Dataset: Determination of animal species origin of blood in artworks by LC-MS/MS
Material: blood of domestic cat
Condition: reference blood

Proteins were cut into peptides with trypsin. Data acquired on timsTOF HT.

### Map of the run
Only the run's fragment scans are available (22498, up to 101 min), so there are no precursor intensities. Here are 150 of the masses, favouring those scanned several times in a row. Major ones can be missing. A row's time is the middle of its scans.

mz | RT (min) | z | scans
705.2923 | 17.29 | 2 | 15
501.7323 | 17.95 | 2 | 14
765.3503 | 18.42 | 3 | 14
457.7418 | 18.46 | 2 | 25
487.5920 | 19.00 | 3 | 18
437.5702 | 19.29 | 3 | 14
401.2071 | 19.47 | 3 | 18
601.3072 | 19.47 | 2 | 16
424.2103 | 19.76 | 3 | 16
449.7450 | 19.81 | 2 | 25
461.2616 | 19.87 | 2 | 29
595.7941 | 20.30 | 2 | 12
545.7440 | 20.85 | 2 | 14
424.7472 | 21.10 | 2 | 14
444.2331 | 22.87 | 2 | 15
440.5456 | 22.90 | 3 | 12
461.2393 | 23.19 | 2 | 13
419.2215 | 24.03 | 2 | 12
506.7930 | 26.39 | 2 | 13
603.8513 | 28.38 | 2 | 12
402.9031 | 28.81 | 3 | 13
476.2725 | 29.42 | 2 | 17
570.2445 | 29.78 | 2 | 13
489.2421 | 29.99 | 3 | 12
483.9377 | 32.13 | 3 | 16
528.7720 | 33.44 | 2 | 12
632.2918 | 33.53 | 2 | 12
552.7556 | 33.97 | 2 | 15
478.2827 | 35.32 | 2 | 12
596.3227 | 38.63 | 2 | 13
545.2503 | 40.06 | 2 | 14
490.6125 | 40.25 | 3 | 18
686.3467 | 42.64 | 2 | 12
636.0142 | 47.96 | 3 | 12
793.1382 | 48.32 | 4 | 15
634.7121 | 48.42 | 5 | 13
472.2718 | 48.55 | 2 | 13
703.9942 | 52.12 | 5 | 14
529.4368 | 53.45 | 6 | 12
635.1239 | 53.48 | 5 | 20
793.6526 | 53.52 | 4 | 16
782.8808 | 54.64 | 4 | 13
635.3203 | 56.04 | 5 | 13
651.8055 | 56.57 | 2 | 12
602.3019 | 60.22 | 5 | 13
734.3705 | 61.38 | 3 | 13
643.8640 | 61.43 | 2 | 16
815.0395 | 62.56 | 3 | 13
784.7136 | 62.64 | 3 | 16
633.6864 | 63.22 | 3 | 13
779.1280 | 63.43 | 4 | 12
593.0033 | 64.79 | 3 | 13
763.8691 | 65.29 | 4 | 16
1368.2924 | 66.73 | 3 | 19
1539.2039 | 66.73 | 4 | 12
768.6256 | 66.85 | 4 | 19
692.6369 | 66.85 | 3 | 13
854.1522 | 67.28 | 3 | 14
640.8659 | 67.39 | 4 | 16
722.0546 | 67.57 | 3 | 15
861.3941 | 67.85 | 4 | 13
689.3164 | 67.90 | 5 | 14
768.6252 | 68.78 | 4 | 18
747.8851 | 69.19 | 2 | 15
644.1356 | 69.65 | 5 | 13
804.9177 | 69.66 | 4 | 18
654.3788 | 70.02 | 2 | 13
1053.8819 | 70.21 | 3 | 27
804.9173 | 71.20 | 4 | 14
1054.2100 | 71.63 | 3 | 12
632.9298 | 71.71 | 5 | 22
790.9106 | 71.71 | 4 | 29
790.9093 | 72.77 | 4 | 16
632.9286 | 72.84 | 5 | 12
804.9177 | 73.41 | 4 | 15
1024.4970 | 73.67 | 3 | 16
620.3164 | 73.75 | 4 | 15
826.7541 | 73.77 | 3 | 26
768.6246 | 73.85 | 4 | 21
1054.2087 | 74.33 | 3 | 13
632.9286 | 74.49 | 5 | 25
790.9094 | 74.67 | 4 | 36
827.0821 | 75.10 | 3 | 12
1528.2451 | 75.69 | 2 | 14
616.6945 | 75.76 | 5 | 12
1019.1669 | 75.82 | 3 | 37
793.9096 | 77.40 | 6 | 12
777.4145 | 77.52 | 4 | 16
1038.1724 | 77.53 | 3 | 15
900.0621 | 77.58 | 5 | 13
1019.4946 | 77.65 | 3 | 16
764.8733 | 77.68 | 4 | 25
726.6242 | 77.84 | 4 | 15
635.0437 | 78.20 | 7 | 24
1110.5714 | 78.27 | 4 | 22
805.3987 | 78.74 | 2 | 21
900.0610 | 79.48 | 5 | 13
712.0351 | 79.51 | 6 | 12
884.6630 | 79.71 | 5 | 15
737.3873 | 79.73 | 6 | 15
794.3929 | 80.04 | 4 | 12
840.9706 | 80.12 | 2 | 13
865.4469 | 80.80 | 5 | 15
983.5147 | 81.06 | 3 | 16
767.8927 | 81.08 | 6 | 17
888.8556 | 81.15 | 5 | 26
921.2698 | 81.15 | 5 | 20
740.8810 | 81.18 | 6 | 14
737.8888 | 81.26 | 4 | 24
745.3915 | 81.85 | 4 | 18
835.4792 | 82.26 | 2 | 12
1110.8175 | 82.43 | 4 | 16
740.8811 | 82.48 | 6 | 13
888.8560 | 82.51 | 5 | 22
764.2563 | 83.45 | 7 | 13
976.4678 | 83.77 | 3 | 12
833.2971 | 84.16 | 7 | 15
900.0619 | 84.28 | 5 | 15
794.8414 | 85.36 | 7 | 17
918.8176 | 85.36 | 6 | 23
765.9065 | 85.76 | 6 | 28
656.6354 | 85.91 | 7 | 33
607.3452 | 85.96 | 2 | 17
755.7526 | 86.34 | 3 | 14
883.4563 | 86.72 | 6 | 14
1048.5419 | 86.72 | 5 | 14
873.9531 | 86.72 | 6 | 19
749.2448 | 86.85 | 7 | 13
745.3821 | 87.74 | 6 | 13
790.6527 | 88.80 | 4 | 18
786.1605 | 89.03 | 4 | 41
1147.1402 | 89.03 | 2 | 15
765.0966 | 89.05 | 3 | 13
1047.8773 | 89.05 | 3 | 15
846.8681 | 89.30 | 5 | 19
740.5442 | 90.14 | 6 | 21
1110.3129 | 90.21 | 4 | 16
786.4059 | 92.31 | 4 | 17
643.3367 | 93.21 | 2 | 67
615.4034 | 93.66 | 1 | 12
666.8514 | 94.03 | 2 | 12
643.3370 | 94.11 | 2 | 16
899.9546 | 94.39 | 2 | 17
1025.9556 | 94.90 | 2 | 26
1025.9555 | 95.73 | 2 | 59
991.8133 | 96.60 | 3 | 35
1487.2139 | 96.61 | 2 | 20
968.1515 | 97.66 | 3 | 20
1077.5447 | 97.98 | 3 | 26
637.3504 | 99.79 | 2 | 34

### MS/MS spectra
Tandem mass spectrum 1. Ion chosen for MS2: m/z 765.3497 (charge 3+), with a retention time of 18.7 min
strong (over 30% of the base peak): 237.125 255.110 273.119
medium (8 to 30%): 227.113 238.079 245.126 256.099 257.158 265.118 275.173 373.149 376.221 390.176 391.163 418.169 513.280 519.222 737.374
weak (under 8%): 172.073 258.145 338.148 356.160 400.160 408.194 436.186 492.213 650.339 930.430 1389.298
Interpretation: GNTYTC[+57.0215]SVSHEALHSHHTQK, probable, 90%
Ion assignments: b2 172.073; int TY-28 237.125; a3 245.126; b3-18 255.110; y2-17 258.145; int TY 265.118; b3 273.119; y2 275.173; int HEA 338.148; y3 376.221; b4-18 418.169; b4 436.186; y4 513.280; b5-18 519.222; y5 650.339; y6 737.374

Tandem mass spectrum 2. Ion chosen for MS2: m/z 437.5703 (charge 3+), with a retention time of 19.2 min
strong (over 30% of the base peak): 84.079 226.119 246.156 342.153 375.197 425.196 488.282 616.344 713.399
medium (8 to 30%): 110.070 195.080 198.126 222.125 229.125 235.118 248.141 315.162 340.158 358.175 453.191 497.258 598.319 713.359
Interpretation: KQFGHPQIEAR, secure, 99%
Ion assignments: imm. H 110.070; int PQ-28 198.126; b4-18^2 222.125; int PQ 226.119; y2-17 229.125; int HP 235.118; y2 246.156; y3-17 358.175; y3 375.197; y4 488.282; b5 598.319; y5 616.344; y6 713.399

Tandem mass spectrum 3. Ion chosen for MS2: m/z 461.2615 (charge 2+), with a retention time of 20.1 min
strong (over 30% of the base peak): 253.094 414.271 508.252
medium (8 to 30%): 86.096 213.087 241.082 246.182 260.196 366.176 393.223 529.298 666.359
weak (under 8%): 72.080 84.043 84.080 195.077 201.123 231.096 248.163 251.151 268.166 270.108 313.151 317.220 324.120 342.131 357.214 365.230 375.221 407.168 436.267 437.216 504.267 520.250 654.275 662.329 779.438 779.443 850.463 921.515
Interpretation: AAIHDPGLK, secure, 99%
Ion assignments: imm. K-17 84.080; imm. L/I 86.096; int DP 213.087; int IH 251.151; int HD 253.094; y2 260.196; int PGL 268.166; int DPG 270.108; y3 317.220; a4 365.230; int IHD 366.176; b4-18 375.221; b4 393.223; int HDPG 407.168; y4 414.271; int AIHD 437.216; b5 508.252; y5 529.298; b7 662.329; y6 666.359; y7 779.443; y8 850.463; parent 921.515

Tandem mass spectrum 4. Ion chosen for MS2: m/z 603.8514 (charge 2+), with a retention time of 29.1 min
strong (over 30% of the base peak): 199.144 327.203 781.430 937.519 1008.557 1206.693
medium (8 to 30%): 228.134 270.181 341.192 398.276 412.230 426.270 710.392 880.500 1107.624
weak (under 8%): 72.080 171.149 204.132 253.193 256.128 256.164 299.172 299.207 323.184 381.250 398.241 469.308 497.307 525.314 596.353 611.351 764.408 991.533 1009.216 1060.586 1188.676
Interpretation: VVAGVANALAH[+57.0215]K, favoured, 65% / VVAGVANALAHK[+57.0215], outside chance, 10% / something else, outside chance, 25%
Localization is not certain.
Ion assignments, taking the likeliest candidate: imm. V 72.080; a2 171.149; b2 199.144; int VAG 228.134; int ALA 256.164; b3 270.181; int NAL 299.172; a4 299.207; y2-18 323.184; b4 327.203; y2 341.192; a5 398.276; y3 412.230; b5 426.270; b6 497.307; y4 525.314; y5 596.353; b7 611.351; y6 710.392; y7-17 764.408; y7 781.430; y8 880.500; y9 937.519; y10-17 991.533; y10 1008.557; b11 1060.586; y11 1107.624; parent 1206.693

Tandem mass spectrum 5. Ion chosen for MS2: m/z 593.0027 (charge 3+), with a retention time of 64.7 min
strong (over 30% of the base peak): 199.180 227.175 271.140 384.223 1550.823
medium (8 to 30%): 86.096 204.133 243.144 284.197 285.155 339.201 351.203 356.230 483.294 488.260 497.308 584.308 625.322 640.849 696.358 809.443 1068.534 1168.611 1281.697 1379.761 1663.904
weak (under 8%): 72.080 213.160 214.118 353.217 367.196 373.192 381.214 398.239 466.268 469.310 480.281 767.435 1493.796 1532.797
Interpretation: LLGNVLVC[+57.0215]VLAHHFGK, secure, 99%
Ion assignments: imm. V 72.080; imm. L/I 86.096; a2 199.180; y2 204.133; int VL 213.160; int NV 214.118; b2 227.175; int GNV 271.140; b3 284.197; int LGN 285.155; y3 351.203; int LVC[+57.0215] 373.192; b4-17 381.214; int LGNV 384.223; b4 398.239; a5 469.310; b5-17 480.281; y4 488.260; b5 497.308; y10^2 584.308; y5 625.322; y11^2 640.849; y6 696.358; y7 809.443; y9 1068.534; y12 1379.761; y13 1493.796; y14 1550.823; y15 1663.904

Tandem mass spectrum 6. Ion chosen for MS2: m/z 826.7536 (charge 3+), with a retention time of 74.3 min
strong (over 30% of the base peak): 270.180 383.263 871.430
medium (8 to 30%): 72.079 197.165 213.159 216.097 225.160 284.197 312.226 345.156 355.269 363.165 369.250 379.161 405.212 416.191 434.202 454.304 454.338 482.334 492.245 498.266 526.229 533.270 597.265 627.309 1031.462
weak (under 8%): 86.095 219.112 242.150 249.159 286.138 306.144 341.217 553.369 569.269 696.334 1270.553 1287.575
Interpretation: GLVLVAFSQYLQQC[+57.0215]PFEDHVK, probable, 90%
Ion assignments: imm. V 72.079; imm. L/I 86.095; int LV 213.159; int SQ 216.097; int AF 219.112; int LQ 242.150; b3 270.180; int LVA 284.197; int AFS 306.144; int VLV 312.226; int FSQ-18 345.156; a4 355.269; int FSQ 363.165; int SQY 379.161; b4 383.263; int QYL 405.212; int AFSQ 434.202; a5 454.338; b5 482.334; int SQYL 492.245; y4 498.266; int FSQY 526.229; int QYLQ 533.270; b6 553.369; y5 627.309; y7 871.430; y8 1031.462; y10-17 1270.553; y10 1287.575

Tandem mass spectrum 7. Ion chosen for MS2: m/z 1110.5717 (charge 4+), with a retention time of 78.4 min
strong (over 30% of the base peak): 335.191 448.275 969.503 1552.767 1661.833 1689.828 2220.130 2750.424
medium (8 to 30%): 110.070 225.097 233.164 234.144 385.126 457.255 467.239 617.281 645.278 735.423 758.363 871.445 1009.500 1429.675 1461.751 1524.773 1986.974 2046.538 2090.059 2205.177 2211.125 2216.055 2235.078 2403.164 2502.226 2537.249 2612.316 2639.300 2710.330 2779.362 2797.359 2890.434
Interpretation: FLSHC[+57.0215]LLVTLAC[+57.0215]HHPAEFTPAVHASLDKFFSAVSTVLTSK, probable, 90%
Ion assignments: imm. H 110.070; int SH 225.097; a2 233.164; y2 234.144; y3 335.191; int SHC[+57.0215] 385.126; y4 448.275; b4-18 467.239; a5 617.281; b5 645.278; y7 735.423; b6 758.363; b7 871.445; a13 1524.773; b13 1552.767; a14 1661.833; b14 1689.828; b17 1986.974; y37^2 2046.538; y38^2 2090.059; y21 2205.177; parent^2 2220.130; b19 2235.078; b21 2403.164; b22 2502.226; b23 2639.300; b24 2710.330; y26 2750.424; b25-18 2779.362; b25 2797.359

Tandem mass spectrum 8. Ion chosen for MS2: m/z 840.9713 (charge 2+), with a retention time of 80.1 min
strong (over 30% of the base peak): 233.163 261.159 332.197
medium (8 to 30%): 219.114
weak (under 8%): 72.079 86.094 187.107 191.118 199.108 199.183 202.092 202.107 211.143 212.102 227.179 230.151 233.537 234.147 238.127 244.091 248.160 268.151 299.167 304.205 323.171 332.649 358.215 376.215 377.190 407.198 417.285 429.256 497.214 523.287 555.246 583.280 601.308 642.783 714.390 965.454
Interpretation: IFAIPPTFASIFQTK, probable, 90%
Ion assignments: imm. L/I 86.094; int FA-28 191.118; int PT 199.108; int IP 211.143; int FA 219.114; y2-18 230.151; a2 233.163; y2 248.160; b2 261.159; a3 304.205; b3 332.197; y3 376.215; y4 523.287

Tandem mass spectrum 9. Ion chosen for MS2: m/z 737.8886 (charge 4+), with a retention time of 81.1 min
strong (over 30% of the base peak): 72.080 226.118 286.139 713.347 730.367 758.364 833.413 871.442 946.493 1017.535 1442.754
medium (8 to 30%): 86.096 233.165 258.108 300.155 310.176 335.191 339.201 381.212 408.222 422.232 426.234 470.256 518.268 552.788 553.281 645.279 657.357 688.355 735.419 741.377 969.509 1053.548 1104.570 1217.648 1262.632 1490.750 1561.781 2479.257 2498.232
Interpretation: VADALTTAVAHLDDLPGALSALSDLHAYK, probable, 90%
Ion assignments: imm. V 72.080; imm. L/I 86.096; int PGA 226.118; int ADA 258.108; b3 286.139; int DAL 300.155; y2 310.176; int LPGA 339.201; y3 381.212; int PGALS 426.234; b5 470.256; y4 518.268; y10^2 552.788; b14-18^2 688.355; y7 833.413; y8 946.493; y9 1017.535; y10 1104.570; y11 1217.648; y14 1442.754; y24 2479.257

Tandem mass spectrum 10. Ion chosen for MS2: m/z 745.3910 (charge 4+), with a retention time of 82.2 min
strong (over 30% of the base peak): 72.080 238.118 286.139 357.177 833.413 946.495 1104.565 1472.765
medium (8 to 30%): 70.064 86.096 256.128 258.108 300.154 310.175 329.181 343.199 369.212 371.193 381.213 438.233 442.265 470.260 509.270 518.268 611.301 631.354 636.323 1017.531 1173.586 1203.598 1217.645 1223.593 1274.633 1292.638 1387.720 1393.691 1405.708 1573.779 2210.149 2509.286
Interpretation: VADALTTAVAHLDDLPSALSALSDLHAYK, secure, 99%
Ion assignments: imm. P 70.064; imm. V 72.080; imm. L/I 86.096; int PSA-18 238.118; int PSA 256.128; int ADA 258.108; b3 286.139; int DAL 300.154; y2 310.175; a4 329.181; int TAVA 343.199; b4 357.177; int LPSA 369.212; int ADAL 371.193; y3 381.213; a5 442.265; b5 470.260; y9^2 509.270; y4 518.268; y5 631.354; y7 833.413; y8 946.495; y9 1017.531; y10 1104.565; y11 1217.645; b14 1393.691; y14 1472.765; y24 2509.286

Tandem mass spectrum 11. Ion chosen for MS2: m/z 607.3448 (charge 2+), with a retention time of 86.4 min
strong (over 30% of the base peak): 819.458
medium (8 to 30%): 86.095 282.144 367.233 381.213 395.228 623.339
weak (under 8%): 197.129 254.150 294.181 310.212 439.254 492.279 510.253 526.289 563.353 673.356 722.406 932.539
Interpretation: [-17.0265]-QGLLPVLESFK, secure, 99%
Ion assignments: imm. L/I 86.095; int PV 197.129; a3 254.150; b3 282.144; y2 294.181; int LPV 310.212; a4 367.233; y3 381.213; b4 395.228; int PVLE 439.254; b5 492.279; y4 510.253; int PVLES 526.289; y5 623.339; int PVLESF 673.356; y6 722.406; y7 819.458; y8 932.539

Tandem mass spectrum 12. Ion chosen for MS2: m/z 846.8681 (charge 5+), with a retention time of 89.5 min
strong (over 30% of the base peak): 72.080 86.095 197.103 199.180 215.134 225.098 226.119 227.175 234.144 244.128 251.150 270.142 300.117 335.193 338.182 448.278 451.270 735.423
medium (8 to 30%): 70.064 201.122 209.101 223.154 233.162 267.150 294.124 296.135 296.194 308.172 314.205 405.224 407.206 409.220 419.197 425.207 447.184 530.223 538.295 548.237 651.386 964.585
Interpretation: LLSHSLLVTLASHLPSDFTPAVHASLDKFLANVSTVLTSK, probable, 90%
Ion assignments: imm. P 70.064; imm. V 72.080; imm. L/I 86.095; int SH-28 197.103; a2 199.180; int LS 201.122; int HA 209.101; int HL-28 223.154; int SH 225.098; b2 227.175; y2 234.144; int DK 244.128; int HL 251.150; int TPA 270.142; int ASH 296.135; b3-18 296.194; int PSD 300.117; int AVH 308.172; b3 314.205; y3 335.193; int LSH 338.182; int PAVH 405.224; int LASH 409.220; int PSDF 447.184; y4 448.278; b4 451.270; b5 538.295; int PSDFT 548.237; b6 651.386; y7 735.423; b9 964.585

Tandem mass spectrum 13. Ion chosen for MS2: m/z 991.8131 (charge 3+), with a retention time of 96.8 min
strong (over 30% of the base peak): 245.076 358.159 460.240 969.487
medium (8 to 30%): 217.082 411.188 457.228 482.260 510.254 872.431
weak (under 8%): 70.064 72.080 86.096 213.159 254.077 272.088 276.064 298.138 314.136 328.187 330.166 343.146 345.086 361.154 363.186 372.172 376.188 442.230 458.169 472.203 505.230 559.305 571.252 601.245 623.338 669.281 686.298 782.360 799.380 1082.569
Interpretation: DELVDNLEEFLDC[+57.0215]SLVLPPSEVPSEK, probable, 90%
Ion assignments: imm. P 70.064; imm. V 72.080; imm. L/I 86.096; int LV 213.159; a2 217.082; b2 245.076; int DC[+57.0215] 276.064; int PSE 314.136; int LVD 328.187; a3 330.166; b3 358.159; int C[+57.0215]SL 361.154; y3 363.186; int LEE 372.172; int FLD 376.188; int PPSE 411.188; y4-18 442.230; b4 457.228; y4 460.240; int DNLE 472.203; int EFLD 505.230; int PPSEV 510.254; y5 559.305; b6 686.298; b7-17 782.360; b7 799.380; y8 872.431; y9 969.487; y10 1082.569

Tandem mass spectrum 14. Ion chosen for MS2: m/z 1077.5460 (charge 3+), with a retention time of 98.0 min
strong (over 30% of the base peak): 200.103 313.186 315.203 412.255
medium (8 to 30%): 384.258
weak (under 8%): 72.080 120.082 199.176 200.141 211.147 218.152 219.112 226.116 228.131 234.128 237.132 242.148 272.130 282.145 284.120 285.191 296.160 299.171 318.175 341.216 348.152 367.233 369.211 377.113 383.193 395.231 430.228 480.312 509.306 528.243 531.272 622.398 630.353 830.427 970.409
Interpretation: AQLVPLPPSTYVEFAVAATDC[+57.0215]VAAEVTDPAK, probable, 90%
Ion assignments: imm. V 72.080; imm. F 120.082; b2 200.103; y2-18 200.141; int PL 211.147; y2 218.152; int FA 219.112; int QL 242.148; int PPS 282.145; a3 285.191; b3-17 296.160; b3 313.186; y3 315.203; int QLV 341.216; int TDC[+57.0215] 377.113; int PPST 383.193; a4 384.258; b4-17 395.231; b4 412.255; y4 430.228; b5 509.306; y5 531.272; b6 622.398; y6 630.353; y8 830.427

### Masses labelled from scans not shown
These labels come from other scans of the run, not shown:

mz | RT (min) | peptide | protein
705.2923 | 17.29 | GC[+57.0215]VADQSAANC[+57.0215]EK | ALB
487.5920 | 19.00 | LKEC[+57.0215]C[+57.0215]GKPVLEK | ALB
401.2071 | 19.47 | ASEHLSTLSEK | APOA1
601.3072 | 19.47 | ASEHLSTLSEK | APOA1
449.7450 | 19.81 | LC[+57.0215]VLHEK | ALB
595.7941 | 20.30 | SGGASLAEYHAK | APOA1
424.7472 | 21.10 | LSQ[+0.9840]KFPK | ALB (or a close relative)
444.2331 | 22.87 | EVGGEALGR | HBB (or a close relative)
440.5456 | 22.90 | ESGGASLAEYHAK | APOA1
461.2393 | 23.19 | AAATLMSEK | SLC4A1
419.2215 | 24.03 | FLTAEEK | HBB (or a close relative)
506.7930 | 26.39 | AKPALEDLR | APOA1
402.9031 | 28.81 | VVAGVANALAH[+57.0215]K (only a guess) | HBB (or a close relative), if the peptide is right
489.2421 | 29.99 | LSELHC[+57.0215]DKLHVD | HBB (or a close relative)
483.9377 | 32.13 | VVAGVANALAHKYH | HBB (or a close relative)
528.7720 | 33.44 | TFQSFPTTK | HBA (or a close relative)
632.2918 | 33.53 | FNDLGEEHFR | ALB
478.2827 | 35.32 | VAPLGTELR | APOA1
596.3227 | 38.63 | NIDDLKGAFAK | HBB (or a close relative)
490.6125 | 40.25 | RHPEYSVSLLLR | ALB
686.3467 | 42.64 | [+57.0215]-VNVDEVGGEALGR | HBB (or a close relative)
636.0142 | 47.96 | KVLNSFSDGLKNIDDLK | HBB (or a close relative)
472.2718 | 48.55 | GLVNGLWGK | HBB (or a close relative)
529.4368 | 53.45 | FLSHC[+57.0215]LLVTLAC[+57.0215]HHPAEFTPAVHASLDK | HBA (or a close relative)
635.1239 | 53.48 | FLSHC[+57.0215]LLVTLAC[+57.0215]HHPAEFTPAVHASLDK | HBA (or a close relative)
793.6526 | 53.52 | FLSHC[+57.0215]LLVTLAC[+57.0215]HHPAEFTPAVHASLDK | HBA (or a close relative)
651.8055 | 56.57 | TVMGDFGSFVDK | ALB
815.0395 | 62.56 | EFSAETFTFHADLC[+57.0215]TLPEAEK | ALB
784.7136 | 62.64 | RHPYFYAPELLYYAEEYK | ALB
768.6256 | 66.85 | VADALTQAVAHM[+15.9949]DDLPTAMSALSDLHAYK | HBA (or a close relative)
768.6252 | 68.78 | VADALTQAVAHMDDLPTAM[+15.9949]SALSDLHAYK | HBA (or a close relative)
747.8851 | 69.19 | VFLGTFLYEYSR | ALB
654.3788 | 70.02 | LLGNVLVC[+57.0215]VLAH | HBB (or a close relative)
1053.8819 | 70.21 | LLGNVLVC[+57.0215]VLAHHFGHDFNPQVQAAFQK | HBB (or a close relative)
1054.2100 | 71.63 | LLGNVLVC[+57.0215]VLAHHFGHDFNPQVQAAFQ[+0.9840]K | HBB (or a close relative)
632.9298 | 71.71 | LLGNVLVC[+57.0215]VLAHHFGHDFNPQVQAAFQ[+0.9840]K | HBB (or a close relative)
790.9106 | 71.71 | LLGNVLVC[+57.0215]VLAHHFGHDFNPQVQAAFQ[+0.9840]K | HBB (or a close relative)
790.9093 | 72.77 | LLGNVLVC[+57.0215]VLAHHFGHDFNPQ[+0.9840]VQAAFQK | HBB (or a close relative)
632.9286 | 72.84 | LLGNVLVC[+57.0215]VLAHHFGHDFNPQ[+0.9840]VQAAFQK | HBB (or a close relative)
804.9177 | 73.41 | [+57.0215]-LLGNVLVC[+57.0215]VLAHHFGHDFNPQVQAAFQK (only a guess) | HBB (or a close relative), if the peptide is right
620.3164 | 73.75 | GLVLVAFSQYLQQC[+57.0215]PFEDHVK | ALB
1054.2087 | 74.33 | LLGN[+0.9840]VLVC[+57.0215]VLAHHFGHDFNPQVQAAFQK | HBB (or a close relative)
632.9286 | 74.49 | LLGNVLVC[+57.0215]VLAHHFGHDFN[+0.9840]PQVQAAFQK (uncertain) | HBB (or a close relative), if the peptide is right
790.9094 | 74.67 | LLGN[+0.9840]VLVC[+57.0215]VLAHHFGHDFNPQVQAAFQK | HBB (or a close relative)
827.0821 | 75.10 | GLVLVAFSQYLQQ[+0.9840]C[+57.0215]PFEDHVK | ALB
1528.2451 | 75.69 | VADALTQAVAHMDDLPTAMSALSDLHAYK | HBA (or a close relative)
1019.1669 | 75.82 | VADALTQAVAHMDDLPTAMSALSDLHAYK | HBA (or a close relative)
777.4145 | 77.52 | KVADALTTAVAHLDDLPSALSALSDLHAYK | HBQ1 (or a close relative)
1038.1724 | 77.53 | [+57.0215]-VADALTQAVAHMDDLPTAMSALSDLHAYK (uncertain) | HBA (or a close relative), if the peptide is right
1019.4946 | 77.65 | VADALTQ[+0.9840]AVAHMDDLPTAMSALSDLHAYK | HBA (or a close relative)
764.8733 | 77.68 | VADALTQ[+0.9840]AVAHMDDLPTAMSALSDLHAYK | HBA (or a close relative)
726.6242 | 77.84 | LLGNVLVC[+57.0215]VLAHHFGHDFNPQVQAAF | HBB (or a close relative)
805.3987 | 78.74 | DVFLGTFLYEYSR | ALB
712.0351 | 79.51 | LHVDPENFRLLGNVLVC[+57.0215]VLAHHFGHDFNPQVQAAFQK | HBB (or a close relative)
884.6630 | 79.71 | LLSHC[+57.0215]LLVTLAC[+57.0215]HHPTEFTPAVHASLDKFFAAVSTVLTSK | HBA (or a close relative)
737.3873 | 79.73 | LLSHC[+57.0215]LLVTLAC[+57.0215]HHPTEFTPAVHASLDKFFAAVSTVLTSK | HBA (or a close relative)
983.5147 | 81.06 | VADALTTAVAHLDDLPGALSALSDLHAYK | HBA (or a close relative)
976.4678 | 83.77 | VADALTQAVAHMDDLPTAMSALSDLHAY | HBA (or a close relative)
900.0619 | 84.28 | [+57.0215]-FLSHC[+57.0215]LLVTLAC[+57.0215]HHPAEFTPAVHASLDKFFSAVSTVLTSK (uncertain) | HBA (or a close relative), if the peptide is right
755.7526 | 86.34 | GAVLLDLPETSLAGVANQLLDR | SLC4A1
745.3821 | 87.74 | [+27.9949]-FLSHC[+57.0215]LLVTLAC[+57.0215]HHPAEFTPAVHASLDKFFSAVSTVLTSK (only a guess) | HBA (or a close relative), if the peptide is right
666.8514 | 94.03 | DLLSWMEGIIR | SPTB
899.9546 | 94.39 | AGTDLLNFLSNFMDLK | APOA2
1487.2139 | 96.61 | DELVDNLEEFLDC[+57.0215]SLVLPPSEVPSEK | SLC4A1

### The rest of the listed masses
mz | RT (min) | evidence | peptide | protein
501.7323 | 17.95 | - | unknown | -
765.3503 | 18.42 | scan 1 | GNTYTC[+57.0215]SVSHEALHSHHTQK | IgG constant region (A0A291NHG6)
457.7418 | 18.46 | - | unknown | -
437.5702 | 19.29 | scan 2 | KQFGHPQIEAR | SPTB
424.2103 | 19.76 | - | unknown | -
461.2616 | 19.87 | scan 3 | AAIHDPGLK | CA2
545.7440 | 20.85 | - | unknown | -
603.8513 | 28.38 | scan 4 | VVAGVANALAH[+57.0215]K (uncertain) | HBB (or a close relative), if the peptide is right
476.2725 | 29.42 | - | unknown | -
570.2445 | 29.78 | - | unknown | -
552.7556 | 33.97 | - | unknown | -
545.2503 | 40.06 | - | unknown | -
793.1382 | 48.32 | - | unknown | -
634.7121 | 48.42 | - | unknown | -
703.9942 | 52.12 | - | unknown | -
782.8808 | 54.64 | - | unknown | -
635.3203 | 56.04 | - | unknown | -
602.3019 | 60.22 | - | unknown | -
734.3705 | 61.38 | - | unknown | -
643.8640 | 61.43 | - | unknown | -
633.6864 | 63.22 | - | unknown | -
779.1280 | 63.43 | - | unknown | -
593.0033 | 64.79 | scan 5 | LLGNVLVC[+57.0215]VLAHHFGK | HBB (or a close relative)
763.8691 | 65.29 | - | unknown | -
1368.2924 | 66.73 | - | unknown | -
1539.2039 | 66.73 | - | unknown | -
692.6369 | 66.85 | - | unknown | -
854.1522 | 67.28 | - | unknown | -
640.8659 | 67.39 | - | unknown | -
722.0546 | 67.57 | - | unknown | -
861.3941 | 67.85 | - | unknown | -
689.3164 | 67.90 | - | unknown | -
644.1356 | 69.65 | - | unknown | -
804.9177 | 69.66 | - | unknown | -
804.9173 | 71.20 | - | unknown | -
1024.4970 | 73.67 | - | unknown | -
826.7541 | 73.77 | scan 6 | GLVLVAFSQYLQQC[+57.0215]PFEDHVK | ALB
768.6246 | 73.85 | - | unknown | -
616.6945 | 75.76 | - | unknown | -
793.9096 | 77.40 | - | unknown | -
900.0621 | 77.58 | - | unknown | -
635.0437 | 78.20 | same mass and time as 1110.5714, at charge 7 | FLSHC[+57.0215]LLVTLAC[+57.0215]HHPAEFTPAVHASLDKFFSAVSTVLTSK | HBA (or a close relative)
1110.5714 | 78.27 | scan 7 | FLSHC[+57.0215]LLVTLAC[+57.0215]HHPAEFTPAVHASLDKFFSAVSTVLTSK | HBA (or a close relative)
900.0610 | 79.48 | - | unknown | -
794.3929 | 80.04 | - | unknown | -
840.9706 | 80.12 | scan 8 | IFAIPPTFASIFQTK | Ig-like domain-containing protein (A0ABI7Y275)
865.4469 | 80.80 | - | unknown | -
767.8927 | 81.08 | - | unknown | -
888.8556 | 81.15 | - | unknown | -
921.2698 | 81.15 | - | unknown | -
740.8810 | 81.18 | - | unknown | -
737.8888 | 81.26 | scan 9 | VADALTTAVAHLDDLPGALSALSDLHAYK | HBA (or a close relative)
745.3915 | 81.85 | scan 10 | VADALTTAVAHLDDLPSALSALSDLHAYK | HBQ1 (or a close relative)
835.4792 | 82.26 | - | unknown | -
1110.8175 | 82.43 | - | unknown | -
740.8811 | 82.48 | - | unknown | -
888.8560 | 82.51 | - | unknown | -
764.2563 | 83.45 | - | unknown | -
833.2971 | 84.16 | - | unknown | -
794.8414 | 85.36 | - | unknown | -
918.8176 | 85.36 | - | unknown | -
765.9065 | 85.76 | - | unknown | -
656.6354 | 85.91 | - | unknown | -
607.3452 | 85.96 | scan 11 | [-17.0265]-QGLLPVLESFK | APOA1
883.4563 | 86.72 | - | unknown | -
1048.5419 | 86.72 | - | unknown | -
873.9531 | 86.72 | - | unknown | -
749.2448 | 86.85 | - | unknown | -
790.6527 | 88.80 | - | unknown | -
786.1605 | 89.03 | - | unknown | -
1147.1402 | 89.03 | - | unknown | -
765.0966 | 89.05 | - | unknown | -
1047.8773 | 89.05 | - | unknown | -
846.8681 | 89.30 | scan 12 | LLSHSLLVTLASHLPSDFTPAVHASLDKFLANVSTVLTSK | HBA (or a close relative)
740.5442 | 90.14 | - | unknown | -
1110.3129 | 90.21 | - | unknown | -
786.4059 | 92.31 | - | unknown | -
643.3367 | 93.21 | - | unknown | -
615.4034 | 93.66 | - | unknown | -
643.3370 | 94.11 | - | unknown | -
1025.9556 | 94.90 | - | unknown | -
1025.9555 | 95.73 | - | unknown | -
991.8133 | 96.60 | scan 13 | DELVDNLEEFLDC[+57.0215]SLVLPPSEVPSEK | SLC4A1
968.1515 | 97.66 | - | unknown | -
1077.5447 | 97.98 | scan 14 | AQLVPLPPSTYVEFAVAATDC[+57.0215]VAAEVTDPAK | AHSG
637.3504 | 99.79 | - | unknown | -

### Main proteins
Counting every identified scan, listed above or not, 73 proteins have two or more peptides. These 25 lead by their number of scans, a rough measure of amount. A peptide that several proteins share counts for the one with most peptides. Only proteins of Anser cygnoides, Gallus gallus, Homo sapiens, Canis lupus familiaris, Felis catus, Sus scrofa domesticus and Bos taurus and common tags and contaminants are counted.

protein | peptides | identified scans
Hemoglobin subunit beta-A/B (HBB, P07412) | 87 | 1299
Hemoglobin subunit alpha (HBA, P07405) | 77 | 1163
Albumin (ALB, P49064) | 63 | 678
Apolipoprotein A-I (APOA1, A0ABI7YH13) | 28 | 246
Alpha-2-macroglobulin (A2M, A0ABI7YCN6) | 46 | 176
Anion exchange protein (SLC4A1, A0ABI7ZBZ1) | 18 | 173
Hemoglobin subunit alpha (HBA, P60529, Canis lupus) | 10 | 127
Spectrin beta chain (SPTB, A0ABI8ABE0) | 45 | 107
Carbonic anhydrase (CA2, A0ABI7XXV4) | 16 | 82
Peroxiredoxin-2 (PRDX2, A0ABI8ARQ5) | 11 | 75
Spectrin alpha, erythrocytic 1 (SPTA1, A0ABI7X200) | 34 | 63
IgG constant region (A0A291NHG6) | 13 | 59
Ankyrin 1 (ANK1, A0ABI8A0S6) | 25 | 49
Pregnancy zone protein-like (PZP, A0ABI7YCX2) | 18 | 47
Fibrinogen C-terminal domain-containing protein (FGG, A0ABI7YZQ5) | 12 | 47
Hemoglobin subunit beta (HBB, P60524, Canis lupus) | 6 | 46
Alpha-2-HS-glycoprotein (AHSG, A0ABI7YYG7) | 9 | 45
Complement C3 (C3, A0ABI8ASK7) | 15 | 42
Fibrinogen alpha chain (FGA, A0ABI7Z0H7) | 13 | 41
Galectin (LGALS1, A0ABI8A288) | 7 | 39
Fibrinogen beta chain (FGB, A0ABI7Z0Z5) | 16 | 38
NAD(P)-binding domain-containing protein (BLVRB, A0ABI8AMX9) | 7 | 38
Hemoglobin subunit alpha1 (HBQ1, A0A5B8JID5, Canis lupus) | 2 | 38
Ig-like domain-containing protein (A0ABI7XRB3) | 6 | 31
Ig-like domain-containing protein (A1BG, A0ABI8APP3) | 6 | 29